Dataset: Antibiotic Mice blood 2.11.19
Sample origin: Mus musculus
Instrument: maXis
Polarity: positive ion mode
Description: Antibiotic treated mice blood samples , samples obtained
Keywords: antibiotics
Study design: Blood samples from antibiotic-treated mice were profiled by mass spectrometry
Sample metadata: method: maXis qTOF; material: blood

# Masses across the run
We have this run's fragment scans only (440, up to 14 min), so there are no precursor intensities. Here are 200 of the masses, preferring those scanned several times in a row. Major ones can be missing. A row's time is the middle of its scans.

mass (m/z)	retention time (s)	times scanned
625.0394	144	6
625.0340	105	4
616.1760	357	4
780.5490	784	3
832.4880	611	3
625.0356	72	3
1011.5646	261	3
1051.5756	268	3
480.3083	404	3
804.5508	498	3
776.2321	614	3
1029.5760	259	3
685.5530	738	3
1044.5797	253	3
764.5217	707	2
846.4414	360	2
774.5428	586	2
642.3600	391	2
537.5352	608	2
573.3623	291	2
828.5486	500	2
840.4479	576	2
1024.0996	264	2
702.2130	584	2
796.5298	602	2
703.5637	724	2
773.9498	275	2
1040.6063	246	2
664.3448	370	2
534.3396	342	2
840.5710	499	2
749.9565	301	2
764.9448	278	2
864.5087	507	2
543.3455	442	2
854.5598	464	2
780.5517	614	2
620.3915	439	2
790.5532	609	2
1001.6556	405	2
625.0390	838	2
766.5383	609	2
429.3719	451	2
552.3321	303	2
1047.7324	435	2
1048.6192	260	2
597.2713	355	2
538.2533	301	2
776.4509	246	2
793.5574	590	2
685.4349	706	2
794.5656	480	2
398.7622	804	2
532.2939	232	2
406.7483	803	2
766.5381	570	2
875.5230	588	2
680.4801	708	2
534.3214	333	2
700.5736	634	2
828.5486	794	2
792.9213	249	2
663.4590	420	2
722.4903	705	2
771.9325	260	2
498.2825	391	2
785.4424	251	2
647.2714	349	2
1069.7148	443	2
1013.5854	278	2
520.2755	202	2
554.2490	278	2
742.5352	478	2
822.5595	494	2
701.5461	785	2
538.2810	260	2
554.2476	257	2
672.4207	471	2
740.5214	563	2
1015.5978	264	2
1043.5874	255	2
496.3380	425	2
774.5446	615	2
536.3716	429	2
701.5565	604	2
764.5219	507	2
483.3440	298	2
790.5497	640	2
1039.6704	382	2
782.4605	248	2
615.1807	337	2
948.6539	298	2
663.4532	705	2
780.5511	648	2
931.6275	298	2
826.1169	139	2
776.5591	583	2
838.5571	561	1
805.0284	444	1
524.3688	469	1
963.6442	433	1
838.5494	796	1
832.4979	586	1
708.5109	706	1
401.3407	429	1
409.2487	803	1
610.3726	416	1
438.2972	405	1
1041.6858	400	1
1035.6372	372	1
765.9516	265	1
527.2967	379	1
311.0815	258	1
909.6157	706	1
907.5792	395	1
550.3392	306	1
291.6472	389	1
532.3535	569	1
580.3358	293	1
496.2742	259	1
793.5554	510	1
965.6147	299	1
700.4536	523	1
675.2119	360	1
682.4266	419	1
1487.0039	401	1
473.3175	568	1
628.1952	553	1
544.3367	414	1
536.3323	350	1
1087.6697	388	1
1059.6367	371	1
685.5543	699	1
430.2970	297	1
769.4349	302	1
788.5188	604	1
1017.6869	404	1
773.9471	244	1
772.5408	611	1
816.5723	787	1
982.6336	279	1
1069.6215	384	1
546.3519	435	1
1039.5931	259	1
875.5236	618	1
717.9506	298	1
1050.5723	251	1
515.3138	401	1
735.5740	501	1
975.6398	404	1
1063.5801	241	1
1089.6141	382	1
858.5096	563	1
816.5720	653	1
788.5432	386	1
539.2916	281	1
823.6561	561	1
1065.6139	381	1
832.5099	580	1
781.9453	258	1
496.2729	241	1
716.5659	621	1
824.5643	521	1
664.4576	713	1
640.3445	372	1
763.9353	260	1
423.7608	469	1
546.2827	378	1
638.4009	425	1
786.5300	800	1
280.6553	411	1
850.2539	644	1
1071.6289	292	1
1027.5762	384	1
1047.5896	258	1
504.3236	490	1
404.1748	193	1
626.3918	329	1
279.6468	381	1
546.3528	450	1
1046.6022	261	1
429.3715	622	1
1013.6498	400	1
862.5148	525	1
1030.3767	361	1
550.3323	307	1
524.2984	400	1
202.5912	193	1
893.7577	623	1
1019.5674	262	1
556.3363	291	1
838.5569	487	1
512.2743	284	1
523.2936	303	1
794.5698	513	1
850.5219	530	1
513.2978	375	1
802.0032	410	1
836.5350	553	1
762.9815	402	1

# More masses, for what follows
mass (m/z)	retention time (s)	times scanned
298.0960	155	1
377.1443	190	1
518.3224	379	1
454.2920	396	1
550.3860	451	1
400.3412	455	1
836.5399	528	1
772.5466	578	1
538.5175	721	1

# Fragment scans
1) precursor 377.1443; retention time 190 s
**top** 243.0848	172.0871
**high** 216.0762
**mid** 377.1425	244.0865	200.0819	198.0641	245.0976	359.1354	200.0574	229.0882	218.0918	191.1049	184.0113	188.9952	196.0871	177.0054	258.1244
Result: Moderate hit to Riboflavin, Cc1cc2nc3c(=O)[nH]c(=O)nc-3n(CC(O)C(O)C(O)CO)c2cc1C; C17H20N4O6 as [M+H]+. The formula is firmer than the structure.
Peak formulas, by exact mass: 377.1425 precursor; 218.0918 C11H12N3O2+; 216.0762 C11H10N3O2+; 200.0819 C11H10N3O+; 198.0641 C11H8N3O+; 172.0871 C10H10N3+

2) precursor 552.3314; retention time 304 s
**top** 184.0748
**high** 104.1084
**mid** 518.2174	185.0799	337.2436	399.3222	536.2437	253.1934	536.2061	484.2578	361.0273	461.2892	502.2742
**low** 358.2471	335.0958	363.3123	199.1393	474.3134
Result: Tentatively the lipid LPC 18:2;O2 (C26H50NO9P, [M+H]+). A better scan would help confirm this. (p = 0.70)

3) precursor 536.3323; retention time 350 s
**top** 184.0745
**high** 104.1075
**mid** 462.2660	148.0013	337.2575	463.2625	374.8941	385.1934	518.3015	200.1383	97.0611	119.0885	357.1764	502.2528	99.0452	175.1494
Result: Tentatively the lipid LPC 18:2;O (C26H50NO8P, [M+H]+). A better scan would help confirm this. (p = 0.62).
Peak formulas, by exact mass: 104.1075 C5H14NO+

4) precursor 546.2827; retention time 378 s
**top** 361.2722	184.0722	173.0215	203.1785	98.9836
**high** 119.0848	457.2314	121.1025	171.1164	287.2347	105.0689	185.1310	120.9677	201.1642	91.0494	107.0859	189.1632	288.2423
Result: Tentatively the lipid LPS 20:4 (C26H44NO9P, [M+H]+). (p = 0.55).
Peak formulas, by exact mass: 457.2314 C23H38O7P+ loss of C3H7NO2; 361.2722 C23H37O3+; 287.2347 C20H31O+; 203.1785 C15H23+; 201.1642 C15H21+; 189.1632 C14H21+; 185.1310 C14H17+; 171.1164 C13H15+; 120.9677 C2H2O4P+; 119.0848 C9H11+; 107.0859 C8H11+; 105.0689 C8H9+; 98.9836 H4O4P+

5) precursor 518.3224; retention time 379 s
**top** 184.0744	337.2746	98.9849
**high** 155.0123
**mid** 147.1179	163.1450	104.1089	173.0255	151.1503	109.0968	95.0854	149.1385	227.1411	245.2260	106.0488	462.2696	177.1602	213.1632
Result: Tentatively the lipid LPC 18:3 (C26H48NO7P, [M+H]+). A better scan would help confirm this. (p = 0.65).
Peak formulas, by exact mass: 337.2746 C21H37O3+; 245.2260 C18H29+; 213.1632 C16H21+; 106.0488 C3H8NO3+; 98.9849 H4O4P+; 95.0854 C7H11+

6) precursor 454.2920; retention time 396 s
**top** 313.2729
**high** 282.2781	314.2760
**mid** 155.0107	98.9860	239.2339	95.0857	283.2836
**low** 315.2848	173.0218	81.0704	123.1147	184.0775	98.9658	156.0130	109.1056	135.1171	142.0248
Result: lysophosphatidylethanolamine; LPE 16:0; C21H44NO7P; [M+H]+.
Peak formulas, by exact mass: 313.2729 C19H37O3+; 282.2781 C18H36NO+; 155.0107 C3H8O5P+; 95.0857 C7H11+

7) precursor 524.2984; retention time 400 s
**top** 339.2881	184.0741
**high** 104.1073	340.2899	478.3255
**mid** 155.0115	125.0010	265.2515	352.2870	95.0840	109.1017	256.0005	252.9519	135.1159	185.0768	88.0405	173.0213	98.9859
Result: Likely the lipid LPS 18:1 (C24H46NO9P, [M+H]+). A better scan would help confirm this. (p = 0.78).
Peak formulas, by exact mass: 339.2881 C21H39O3+; 265.2515 C18H33O+; 135.1159 C10H15+; 109.1017 C8H13+; 104.1073 C5H14NO+; 95.0840 C7H11+

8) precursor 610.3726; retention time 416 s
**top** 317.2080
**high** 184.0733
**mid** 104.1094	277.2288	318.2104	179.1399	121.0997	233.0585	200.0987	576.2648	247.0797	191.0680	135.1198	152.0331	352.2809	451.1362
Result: Tentatively the lipid PC 21:1;O2 (C29H56NO10P, [M+H]+). A better scan would help confirm this. (p = 0.80).
Peak formulas, by exact mass: 352.2809 C21H38NO3+; 317.2080 C20H29O3+; 247.0797 C10H15O7+; 191.0680 C11H11O3+; 152.0331 C7H6NO3+; 121.0997 C9H13+

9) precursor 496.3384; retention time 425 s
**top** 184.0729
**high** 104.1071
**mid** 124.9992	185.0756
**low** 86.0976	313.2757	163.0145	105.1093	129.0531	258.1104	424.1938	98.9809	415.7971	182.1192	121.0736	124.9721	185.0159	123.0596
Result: Fragments are those of a lysophosphatidylcholine. Mass fits LPC 16:0, C24H50NO7P, as [M+H]+.
Peak formulas, by exact mass: 124.9992 C2H6O4P+; 104.1071 C5H14NO+

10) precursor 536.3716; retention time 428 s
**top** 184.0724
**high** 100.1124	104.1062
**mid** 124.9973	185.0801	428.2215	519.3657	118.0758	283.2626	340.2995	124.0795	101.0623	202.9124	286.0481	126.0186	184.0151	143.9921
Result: LPC 19:1, C27H54NO7P, [M+H]+; lysophosphatidylcholine by its class-specific fragments.
Peak formulas, by exact mass: 340.2995 C24H38N+; 283.2626 C18H35O2+; 185.0801 C9H13O4+; 184.0151 C7H7NO3P+; 126.0186 C5H4NO3+; 104.1062 C5H14NO+; 100.1124 C6H14N+

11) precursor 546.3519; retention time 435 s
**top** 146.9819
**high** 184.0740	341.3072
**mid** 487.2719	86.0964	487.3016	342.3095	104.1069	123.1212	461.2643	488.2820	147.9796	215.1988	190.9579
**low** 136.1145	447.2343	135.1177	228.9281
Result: Likely the lipid LPC 18:0 (C26H54NO7P, [M+Na]+). (p = 0.75).
Peak formulas, by exact mass: 461.2643 C21H43NaO7P+ loss of C5H11N; 215.1988 C13H27O2+; 147.9796 C3H3NO4P+; 146.9819 C2H5NaO4P+; 104.1069 C5H14NO+; 86.0964 C5H12N+

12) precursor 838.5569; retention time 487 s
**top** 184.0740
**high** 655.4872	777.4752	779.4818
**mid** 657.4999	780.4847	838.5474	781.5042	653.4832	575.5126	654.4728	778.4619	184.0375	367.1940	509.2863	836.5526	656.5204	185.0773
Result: Tentatively CCC=CCC(O)C=CC=CCCCCCCCC(=O)OC(COC(=O)CCCCCCCCc1oc(CCCCC)c(C)c1C)COP(=O)([O-])OCC[N+](C)(C)C or a related isomer (C46H80NO10P, [M+H]+). (p = 0.50).
Peak formulas, by exact mass: 838.5474 precursor; 781.5042 C43H74O10P+ loss of C3H7N; 780.4847 C42H71NO10P+ loss of C4H10; 779.4818 C43H72O10P+ loss of C3H9N; 509.2863 C24H46O9P+

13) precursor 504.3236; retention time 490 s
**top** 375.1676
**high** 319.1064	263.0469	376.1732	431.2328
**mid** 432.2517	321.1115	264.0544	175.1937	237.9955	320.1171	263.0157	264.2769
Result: [M+NH4]+ of C29H43O4P; best candidate, uncertain: CC(C)(C)c1cc2c(c(C(C)(C)C)c1)OP(=O)(O)Oc1c(cc(C(C)(C)C)cc1C(C)(C)C)C2. (p = 0.60).
Ranked candidates for C29H43O4P [M+NH4]+: CC(C)(C)c1cc2c(c(C(C)(C)C)c1)OP(=O)(O)Oc1c(cc(C(C)(C)C)cc1C(C)(C)C)C2 (0.60); something else (0.40)
Peak formulas, by exact mass: 431.2328 C25H36O4P+ loss of C4H11N; 375.1676 C21H28O4P+; 319.1064 C17H20O4P+

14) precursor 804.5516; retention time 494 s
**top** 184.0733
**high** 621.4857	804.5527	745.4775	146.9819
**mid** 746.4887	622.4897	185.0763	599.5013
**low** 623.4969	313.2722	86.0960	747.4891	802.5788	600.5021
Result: Lipid PC 38:7 (C46H78NO8P, [M+H]+); chains and positions are not fixed. (p = 0.94).
Peak formulas, by exact mass: 804.5527 precursor; 745.4775 C43H70O8P+ loss of C3H9N; 599.5013 C39H67O4+

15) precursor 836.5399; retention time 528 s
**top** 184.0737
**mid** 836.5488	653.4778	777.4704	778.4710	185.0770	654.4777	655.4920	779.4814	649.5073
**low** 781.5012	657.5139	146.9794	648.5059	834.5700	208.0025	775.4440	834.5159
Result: Tentatively CCCc1oc(CCCCCCCCC(=O)OCC(COP(=O)([O-])OCC[N+](C)(C)C)OC(=O)CCCC=CCC=CCC=CCC=CCCCCCO)c(C)c1C or a related isomer (C46H78NO10P, [M+H]+). (p = 0.51). Class: Glycerophospholipids.
Peak formulas, by exact mass: 836.5488 precursor; 779.4814 C43H72O10P+ loss of C3H7N; 777.4704 C43H70O10P+ loss of C3H9N

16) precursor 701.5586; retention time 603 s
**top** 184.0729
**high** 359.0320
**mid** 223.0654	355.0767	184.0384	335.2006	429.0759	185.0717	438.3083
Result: Fragments are those of a sphingomyelin. Mass fits SM 34:2;O2, C39H77N2O6P, as [M+H]+. Sum composition; the individual chains are not resolved.
Peak formulas, by exact mass: 335.2006 C23H27O2+; 184.0384 C11H6NO2+

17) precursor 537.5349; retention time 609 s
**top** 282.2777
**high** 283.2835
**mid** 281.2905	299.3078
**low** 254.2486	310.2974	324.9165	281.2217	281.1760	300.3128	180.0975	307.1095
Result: Tentatively N-[2-(hexadecanoylamino)ethyl]hexadecanamide, CCCCCCCCCCCCCCCC(=O)NCCNC(=O)CCCCCCCCCCCCCCC or a related isomer (C34H68N2O2, [M+H]+). (p = 0.67). Class: Fatty Acyls.
Peak formulas, by exact mass: 282.2777 C18H36NO+

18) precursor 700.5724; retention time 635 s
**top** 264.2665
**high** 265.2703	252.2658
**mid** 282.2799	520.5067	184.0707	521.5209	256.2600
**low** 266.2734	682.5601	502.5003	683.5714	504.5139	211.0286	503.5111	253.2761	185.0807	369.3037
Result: Level 3: HexCer 18:1;O2/16:0 | C40H77NO8 | [M+H]+.
Peak formulas, by exact mass: 520.5067 C34H66NO2+; 282.2799 C18H36NO+; 264.2665 C18H34N+; 252.2658 C17H34N+

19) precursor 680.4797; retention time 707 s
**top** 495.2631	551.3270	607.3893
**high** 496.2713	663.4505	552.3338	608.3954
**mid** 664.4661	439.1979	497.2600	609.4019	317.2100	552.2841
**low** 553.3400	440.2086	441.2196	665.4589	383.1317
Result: [M+NH4]+ of C42H63O4P, probably Tris(2,4-di-tert-butylphenyl)phosphate, CC(C)(C)c1ccc(OP(=O)(Oc2ccc(C(C)(C)C)cc2C(C)(C)C)Oc2ccc(C(C)(C)C)cc2C(C)(C)C)c(C(C)(C)C)c1. (p = 0.80). Class: Organic phosphoric acids and derivatives.
Ranked candidates for C42H63O4P [M+NH4]+: Tris(2,4-di-tert-butylphenyl)phosphate, CC(C)(C)c1ccc(OP(=O)(Oc2ccc(C(C)(C)C)cc2C(C)(C)C)Oc2ccc(C(C)(C)C)cc2C(C)(C)C)c(C(C)(C)C)c1 (0.80); something else (0.20)
Peak formulas, by exact mass: 663.4505 C42H64O4P+ loss of NH3; 609.4019 C38H58O4P+ loss of C4H9N; 607.3893 C38H56O4P+ loss of C4H11N; 551.3270 C34H48O4P+; 495.2631 C30H40O4P+

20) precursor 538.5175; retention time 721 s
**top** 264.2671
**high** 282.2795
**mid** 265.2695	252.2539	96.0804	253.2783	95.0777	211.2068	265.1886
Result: [M+H]+ of Cer 18:1;O2/16:0, C34H67NO3 (rule-based lipid annotation).
Peak formulas, by exact mass: 282.2795 C18H36NO+; 264.2671 C18H34N+; 211.2068 C14H27O+; 96.0804 C6H10N+

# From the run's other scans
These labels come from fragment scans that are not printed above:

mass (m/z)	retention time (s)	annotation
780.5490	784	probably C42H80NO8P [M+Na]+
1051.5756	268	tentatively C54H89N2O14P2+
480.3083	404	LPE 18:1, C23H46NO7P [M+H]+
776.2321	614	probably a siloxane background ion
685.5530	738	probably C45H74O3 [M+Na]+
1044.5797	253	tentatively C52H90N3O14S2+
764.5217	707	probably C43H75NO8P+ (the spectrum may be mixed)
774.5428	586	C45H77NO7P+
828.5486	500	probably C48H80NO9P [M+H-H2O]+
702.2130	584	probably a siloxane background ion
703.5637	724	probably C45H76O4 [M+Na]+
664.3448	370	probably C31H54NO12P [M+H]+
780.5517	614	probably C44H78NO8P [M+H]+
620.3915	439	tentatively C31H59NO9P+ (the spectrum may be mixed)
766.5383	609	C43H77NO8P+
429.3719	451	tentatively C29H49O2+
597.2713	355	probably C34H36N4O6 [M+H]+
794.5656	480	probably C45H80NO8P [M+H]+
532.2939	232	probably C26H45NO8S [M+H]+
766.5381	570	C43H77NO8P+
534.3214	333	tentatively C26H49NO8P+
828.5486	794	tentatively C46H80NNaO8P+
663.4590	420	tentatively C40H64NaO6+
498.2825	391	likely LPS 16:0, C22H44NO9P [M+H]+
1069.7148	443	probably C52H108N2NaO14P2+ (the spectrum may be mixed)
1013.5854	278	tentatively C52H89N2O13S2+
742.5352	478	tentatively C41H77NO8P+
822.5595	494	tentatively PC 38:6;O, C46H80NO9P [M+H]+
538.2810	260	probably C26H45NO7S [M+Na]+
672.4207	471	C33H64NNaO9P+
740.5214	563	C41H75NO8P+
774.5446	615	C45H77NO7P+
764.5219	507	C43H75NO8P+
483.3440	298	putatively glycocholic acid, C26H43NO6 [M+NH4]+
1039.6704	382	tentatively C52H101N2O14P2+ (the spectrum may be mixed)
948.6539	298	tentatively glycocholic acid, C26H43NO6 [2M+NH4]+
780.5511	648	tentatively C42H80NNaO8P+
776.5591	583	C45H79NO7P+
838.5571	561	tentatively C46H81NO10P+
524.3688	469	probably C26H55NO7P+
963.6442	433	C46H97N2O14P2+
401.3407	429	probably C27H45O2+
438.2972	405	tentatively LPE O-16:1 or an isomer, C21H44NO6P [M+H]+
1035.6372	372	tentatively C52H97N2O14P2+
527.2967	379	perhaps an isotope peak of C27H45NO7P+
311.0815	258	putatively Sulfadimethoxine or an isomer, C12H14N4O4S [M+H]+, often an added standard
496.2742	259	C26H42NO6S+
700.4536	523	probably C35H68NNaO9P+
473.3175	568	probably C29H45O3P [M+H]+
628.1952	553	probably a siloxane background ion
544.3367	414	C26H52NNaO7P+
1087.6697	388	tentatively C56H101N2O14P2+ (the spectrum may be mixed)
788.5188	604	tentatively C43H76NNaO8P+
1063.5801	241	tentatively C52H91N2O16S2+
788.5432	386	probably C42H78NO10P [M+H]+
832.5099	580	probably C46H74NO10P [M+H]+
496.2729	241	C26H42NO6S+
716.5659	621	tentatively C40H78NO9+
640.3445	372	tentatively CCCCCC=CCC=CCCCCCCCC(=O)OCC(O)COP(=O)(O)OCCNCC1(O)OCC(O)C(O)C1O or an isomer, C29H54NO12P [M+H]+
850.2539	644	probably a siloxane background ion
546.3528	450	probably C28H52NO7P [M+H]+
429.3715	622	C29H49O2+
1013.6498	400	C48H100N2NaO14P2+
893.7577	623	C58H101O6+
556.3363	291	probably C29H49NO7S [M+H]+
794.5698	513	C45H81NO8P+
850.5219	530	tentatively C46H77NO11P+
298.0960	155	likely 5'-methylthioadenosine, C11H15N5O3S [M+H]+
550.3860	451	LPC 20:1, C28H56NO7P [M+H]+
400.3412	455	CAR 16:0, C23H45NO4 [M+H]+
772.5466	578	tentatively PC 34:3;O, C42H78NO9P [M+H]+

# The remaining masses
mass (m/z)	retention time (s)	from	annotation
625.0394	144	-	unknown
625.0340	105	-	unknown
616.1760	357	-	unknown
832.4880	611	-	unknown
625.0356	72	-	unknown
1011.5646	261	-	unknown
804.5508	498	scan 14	PC 38:7, C46H78NO8P [M+H]+
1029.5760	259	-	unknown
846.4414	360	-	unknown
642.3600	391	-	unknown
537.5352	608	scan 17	tentatively N-[2-(hexadecanoylamino)ethyl]hexadecanamide or an isomer, C34H68N2O2 [M+H]+, usually a lab contaminant
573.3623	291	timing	probably [M+NH4]+ of the molecule that gives 556.3363 (C29H49NO7S)
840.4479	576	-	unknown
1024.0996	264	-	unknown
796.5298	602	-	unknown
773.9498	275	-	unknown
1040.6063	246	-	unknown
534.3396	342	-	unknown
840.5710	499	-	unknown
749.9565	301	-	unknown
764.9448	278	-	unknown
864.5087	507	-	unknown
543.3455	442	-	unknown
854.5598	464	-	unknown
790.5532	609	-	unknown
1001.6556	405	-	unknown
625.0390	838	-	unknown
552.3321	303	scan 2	tentatively LPC 18:2;O2, C26H50NO9P [M+H]+
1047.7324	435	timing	probably [2M+H]+ of the molecule that gives 546.3519 (likely LPC 18:0)
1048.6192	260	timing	probably [2M+NH4]+ of the molecule that gives 538.2810 (C26H45NO7S)
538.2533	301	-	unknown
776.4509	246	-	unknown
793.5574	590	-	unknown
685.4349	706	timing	probably [M+Na]+ of the molecule that gives 680.4801 (likely Tris(2,4-di-tert-butylphenyl)phosphate), usually a lab contaminant
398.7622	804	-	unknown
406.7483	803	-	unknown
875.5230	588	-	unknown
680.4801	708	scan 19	likely Tris(2,4-di-tert-butylphenyl)phosphate, C42H63O4P [M+NH4]+, usually a lab contaminant
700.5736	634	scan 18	HexCer 18:1;O2/16:0, C40H77NO8 [M+H]+
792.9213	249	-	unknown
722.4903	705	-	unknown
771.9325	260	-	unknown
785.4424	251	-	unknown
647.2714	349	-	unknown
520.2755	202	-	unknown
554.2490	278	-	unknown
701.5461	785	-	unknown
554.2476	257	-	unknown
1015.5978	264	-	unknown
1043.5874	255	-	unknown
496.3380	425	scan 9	LPC 16:0, C24H50NO7P [M+H]+
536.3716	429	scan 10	LPC 19:1, C27H54NO7P [M+H]+
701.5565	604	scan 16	SM 34:2;O2, C39H77N2O6P [M+H]+
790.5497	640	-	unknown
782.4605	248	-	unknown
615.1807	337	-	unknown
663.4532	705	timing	probably [M+H]+ of the molecule that gives 680.4801 (likely Tris(2,4-di-tert-butylphenyl)phosphate), usually a lab contaminant
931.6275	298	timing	probably [2M+H]+ of the molecule that gives 483.3440 (putatively glycocholic acid)
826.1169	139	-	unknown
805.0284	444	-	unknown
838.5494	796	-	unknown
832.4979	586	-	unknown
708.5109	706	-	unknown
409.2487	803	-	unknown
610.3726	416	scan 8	tentatively PC 21:1;O2, C29H56NO10P [M+H]+
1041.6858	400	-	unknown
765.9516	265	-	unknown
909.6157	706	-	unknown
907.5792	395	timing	probably [2M+H]+ of the molecule that gives 454.2920 (LPE 16:0)
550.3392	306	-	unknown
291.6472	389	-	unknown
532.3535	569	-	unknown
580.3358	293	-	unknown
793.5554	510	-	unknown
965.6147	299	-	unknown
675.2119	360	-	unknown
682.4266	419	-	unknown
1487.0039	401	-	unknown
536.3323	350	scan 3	tentatively LPC 18:2;O, C26H50NO8P [M+H]+
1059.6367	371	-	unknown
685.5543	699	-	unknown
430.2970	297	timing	probably [M+H-2H2O]+ of the molecule that gives 483.3440 (putatively glycocholic acid)
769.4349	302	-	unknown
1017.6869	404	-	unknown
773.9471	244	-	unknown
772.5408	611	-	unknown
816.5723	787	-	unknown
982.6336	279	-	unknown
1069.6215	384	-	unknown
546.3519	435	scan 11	likely LPC 18:0, C26H54NO7P [M+Na]+
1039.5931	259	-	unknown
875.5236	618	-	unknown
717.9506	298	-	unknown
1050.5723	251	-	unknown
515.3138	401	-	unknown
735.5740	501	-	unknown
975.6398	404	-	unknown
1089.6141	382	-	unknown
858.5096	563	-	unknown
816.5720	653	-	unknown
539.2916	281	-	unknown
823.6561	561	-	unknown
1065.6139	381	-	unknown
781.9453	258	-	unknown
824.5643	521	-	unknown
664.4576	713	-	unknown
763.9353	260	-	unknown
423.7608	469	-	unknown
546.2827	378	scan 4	tentatively LPS 20:4, C26H44NO9P [M+H]+
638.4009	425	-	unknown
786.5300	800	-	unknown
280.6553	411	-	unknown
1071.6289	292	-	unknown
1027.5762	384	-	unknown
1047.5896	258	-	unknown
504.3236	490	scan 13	tentatively CC(C)(C)c1cc2c(c(C(C)(C)C)c1)OP(=O)(O)Oc1c(cc(C(C)(C)C)cc1C(C)(C)C)C2, C29H43O4P [M+NH4]+, usually a lab contaminant
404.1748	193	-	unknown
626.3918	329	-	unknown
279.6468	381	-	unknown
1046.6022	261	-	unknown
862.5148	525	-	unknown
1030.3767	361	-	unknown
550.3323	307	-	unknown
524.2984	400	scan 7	likely LPS 18:1, C24H46NO9P [M+H]+
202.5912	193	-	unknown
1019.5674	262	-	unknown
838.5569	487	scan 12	tentatively CCC=CCC(O)C=CC=CCCCCCCCC(=O)OC(COC(=O)CCCCCCCCc1oc(CCCCC)c(C)c1C)COP(=O)([O-])OCC[N+](C)(C)C or an isomer, C46H80NO10P [M+H]+
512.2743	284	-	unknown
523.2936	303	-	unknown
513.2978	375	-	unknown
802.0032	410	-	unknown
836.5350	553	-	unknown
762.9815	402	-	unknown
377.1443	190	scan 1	tentatively Riboflavin or an isomer, C17H20N4O6 [M+H]+
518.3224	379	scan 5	tentatively LPC 18:3, C26H48NO7P [M+H]+
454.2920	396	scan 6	LPE 16:0, C21H44NO7P [M+H]+
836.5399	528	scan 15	tentatively CCCc1oc(CCCCCCCCC(=O)OCC(COP(=O)([O-])OCC[N+](C)(C)C)OC(=O)CCCC=CCC=CCC=CCC=CCCCCCO)c(C)c1C or an isomer, C46H78NO10P [M+H]+
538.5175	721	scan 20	Cer 18:1;O2/16:0, C34H67NO3 [M+H]+

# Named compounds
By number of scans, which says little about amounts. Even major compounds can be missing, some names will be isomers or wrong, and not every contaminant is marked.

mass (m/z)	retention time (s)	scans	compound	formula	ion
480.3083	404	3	LPE 18:1	C23H46NO7P	[M+H]+
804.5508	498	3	PC 38:7	C46H78NO8P	[M+H]+
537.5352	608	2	tentatively N-[2-(hexadecanoylamino)ethyl]hexadecanamide or an isomer, usually a lab contaminant	C34H68N2O2	[M+H]+
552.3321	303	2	tentatively LPC 18:2;O2	C26H50NO9P	[M+H]+
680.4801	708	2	likely Tris(2,4-di-tert-butylphenyl)phosphate, usually a lab contaminant	C42H63O4P	[M+NH4]+
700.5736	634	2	HexCer 18:1;O2/16:0	C40H77NO8	[M+H]+
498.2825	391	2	likely LPS 16:0	C22H44NO9P	[M+H]+
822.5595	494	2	tentatively PC 38:6;O	C46H80NO9P	[M+H]+
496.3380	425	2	LPC 16:0	C24H50NO7P	[M+H]+
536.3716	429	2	LPC 19:1	C27H54NO7P	[M+H]+
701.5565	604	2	SM 34:2;O2	C39H77N2O6P	[M+H]+
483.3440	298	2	putatively glycocholic acid	C26H43NO6	[M+NH4]+
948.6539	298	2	tentatively glycocholic acid	C26H43NO6	[2M+NH4]+
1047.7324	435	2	likely LPC 18:0	C26H54NO7P	probably [2M+H]+
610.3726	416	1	tentatively PC 21:1;O2	C29H56NO10P	[M+H]+
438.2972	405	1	tentatively LPE O-16:1 or an isomer	C21H44NO6P	[M+H]+
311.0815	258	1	putatively Sulfadimethoxine or an isomer, often an added standard	C12H14N4O4S	[M+H]+
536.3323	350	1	tentatively LPC 18:2;O	C26H50NO8P	[M+H]+
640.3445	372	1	tentatively CCCCCC=CCC=CCCCCCCCC(=O)OCC(O)COP(=O)(O)OCCNCC1(O)OCC(O)C(O)C1O or an isomer	C29H54NO12P	[M+H]+
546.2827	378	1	tentatively LPS 20:4	C26H44NO9P	[M+H]+
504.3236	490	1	tentatively CC(C)(C)c1cc2c(c(C(C)(C)C)c1)OP(=O)(O)Oc1c(cc(C(C)(C)C)cc1C(C)(C)C)C2, usually a lab contaminant	C29H43O4P	[M+NH4]+
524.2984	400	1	likely LPS 18:1	C24H46NO9P	[M+H]+
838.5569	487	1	tentatively CCC=CCC(O)C=CC=CCCCCCCCC(=O)OC(COC(=O)CCCCCCCCc1oc(CCCCC)c(C)c1C)COP(=O)([O-])OCC[N+](C)(C)C or an isomer	C46H80NO10P	[M+H]+
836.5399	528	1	tentatively CCCc1oc(CCCCCCCCC(=O)OCC(COP(=O)([O-])OCC[N+](C)(C)C)OC(=O)CCCC=CCC=CCC=CCC=CCCCCCO)c(C)c1C or an isomer	C46H78NO10P	[M+H]+
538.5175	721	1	Cer 18:1;O2/16:0	C34H67NO3	[M+H]+
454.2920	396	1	LPE 16:0	C21H44NO7P	[M+H]+
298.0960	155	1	likely 5'-methylthioadenosine	C11H15N5O3S	[M+H]+
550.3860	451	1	LPC 20:1	C28H56NO7P	[M+H]+
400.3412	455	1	CAR 16:0	C23H45NO4	[M+H]+
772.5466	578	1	tentatively PC 34:3;O	C42H78NO9P	[M+H]+
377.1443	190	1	tentatively Riboflavin or an isomer	C17H20N4O6	[M+H]+
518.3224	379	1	tentatively LPC 18:3	C26H48NO7P	[M+H]+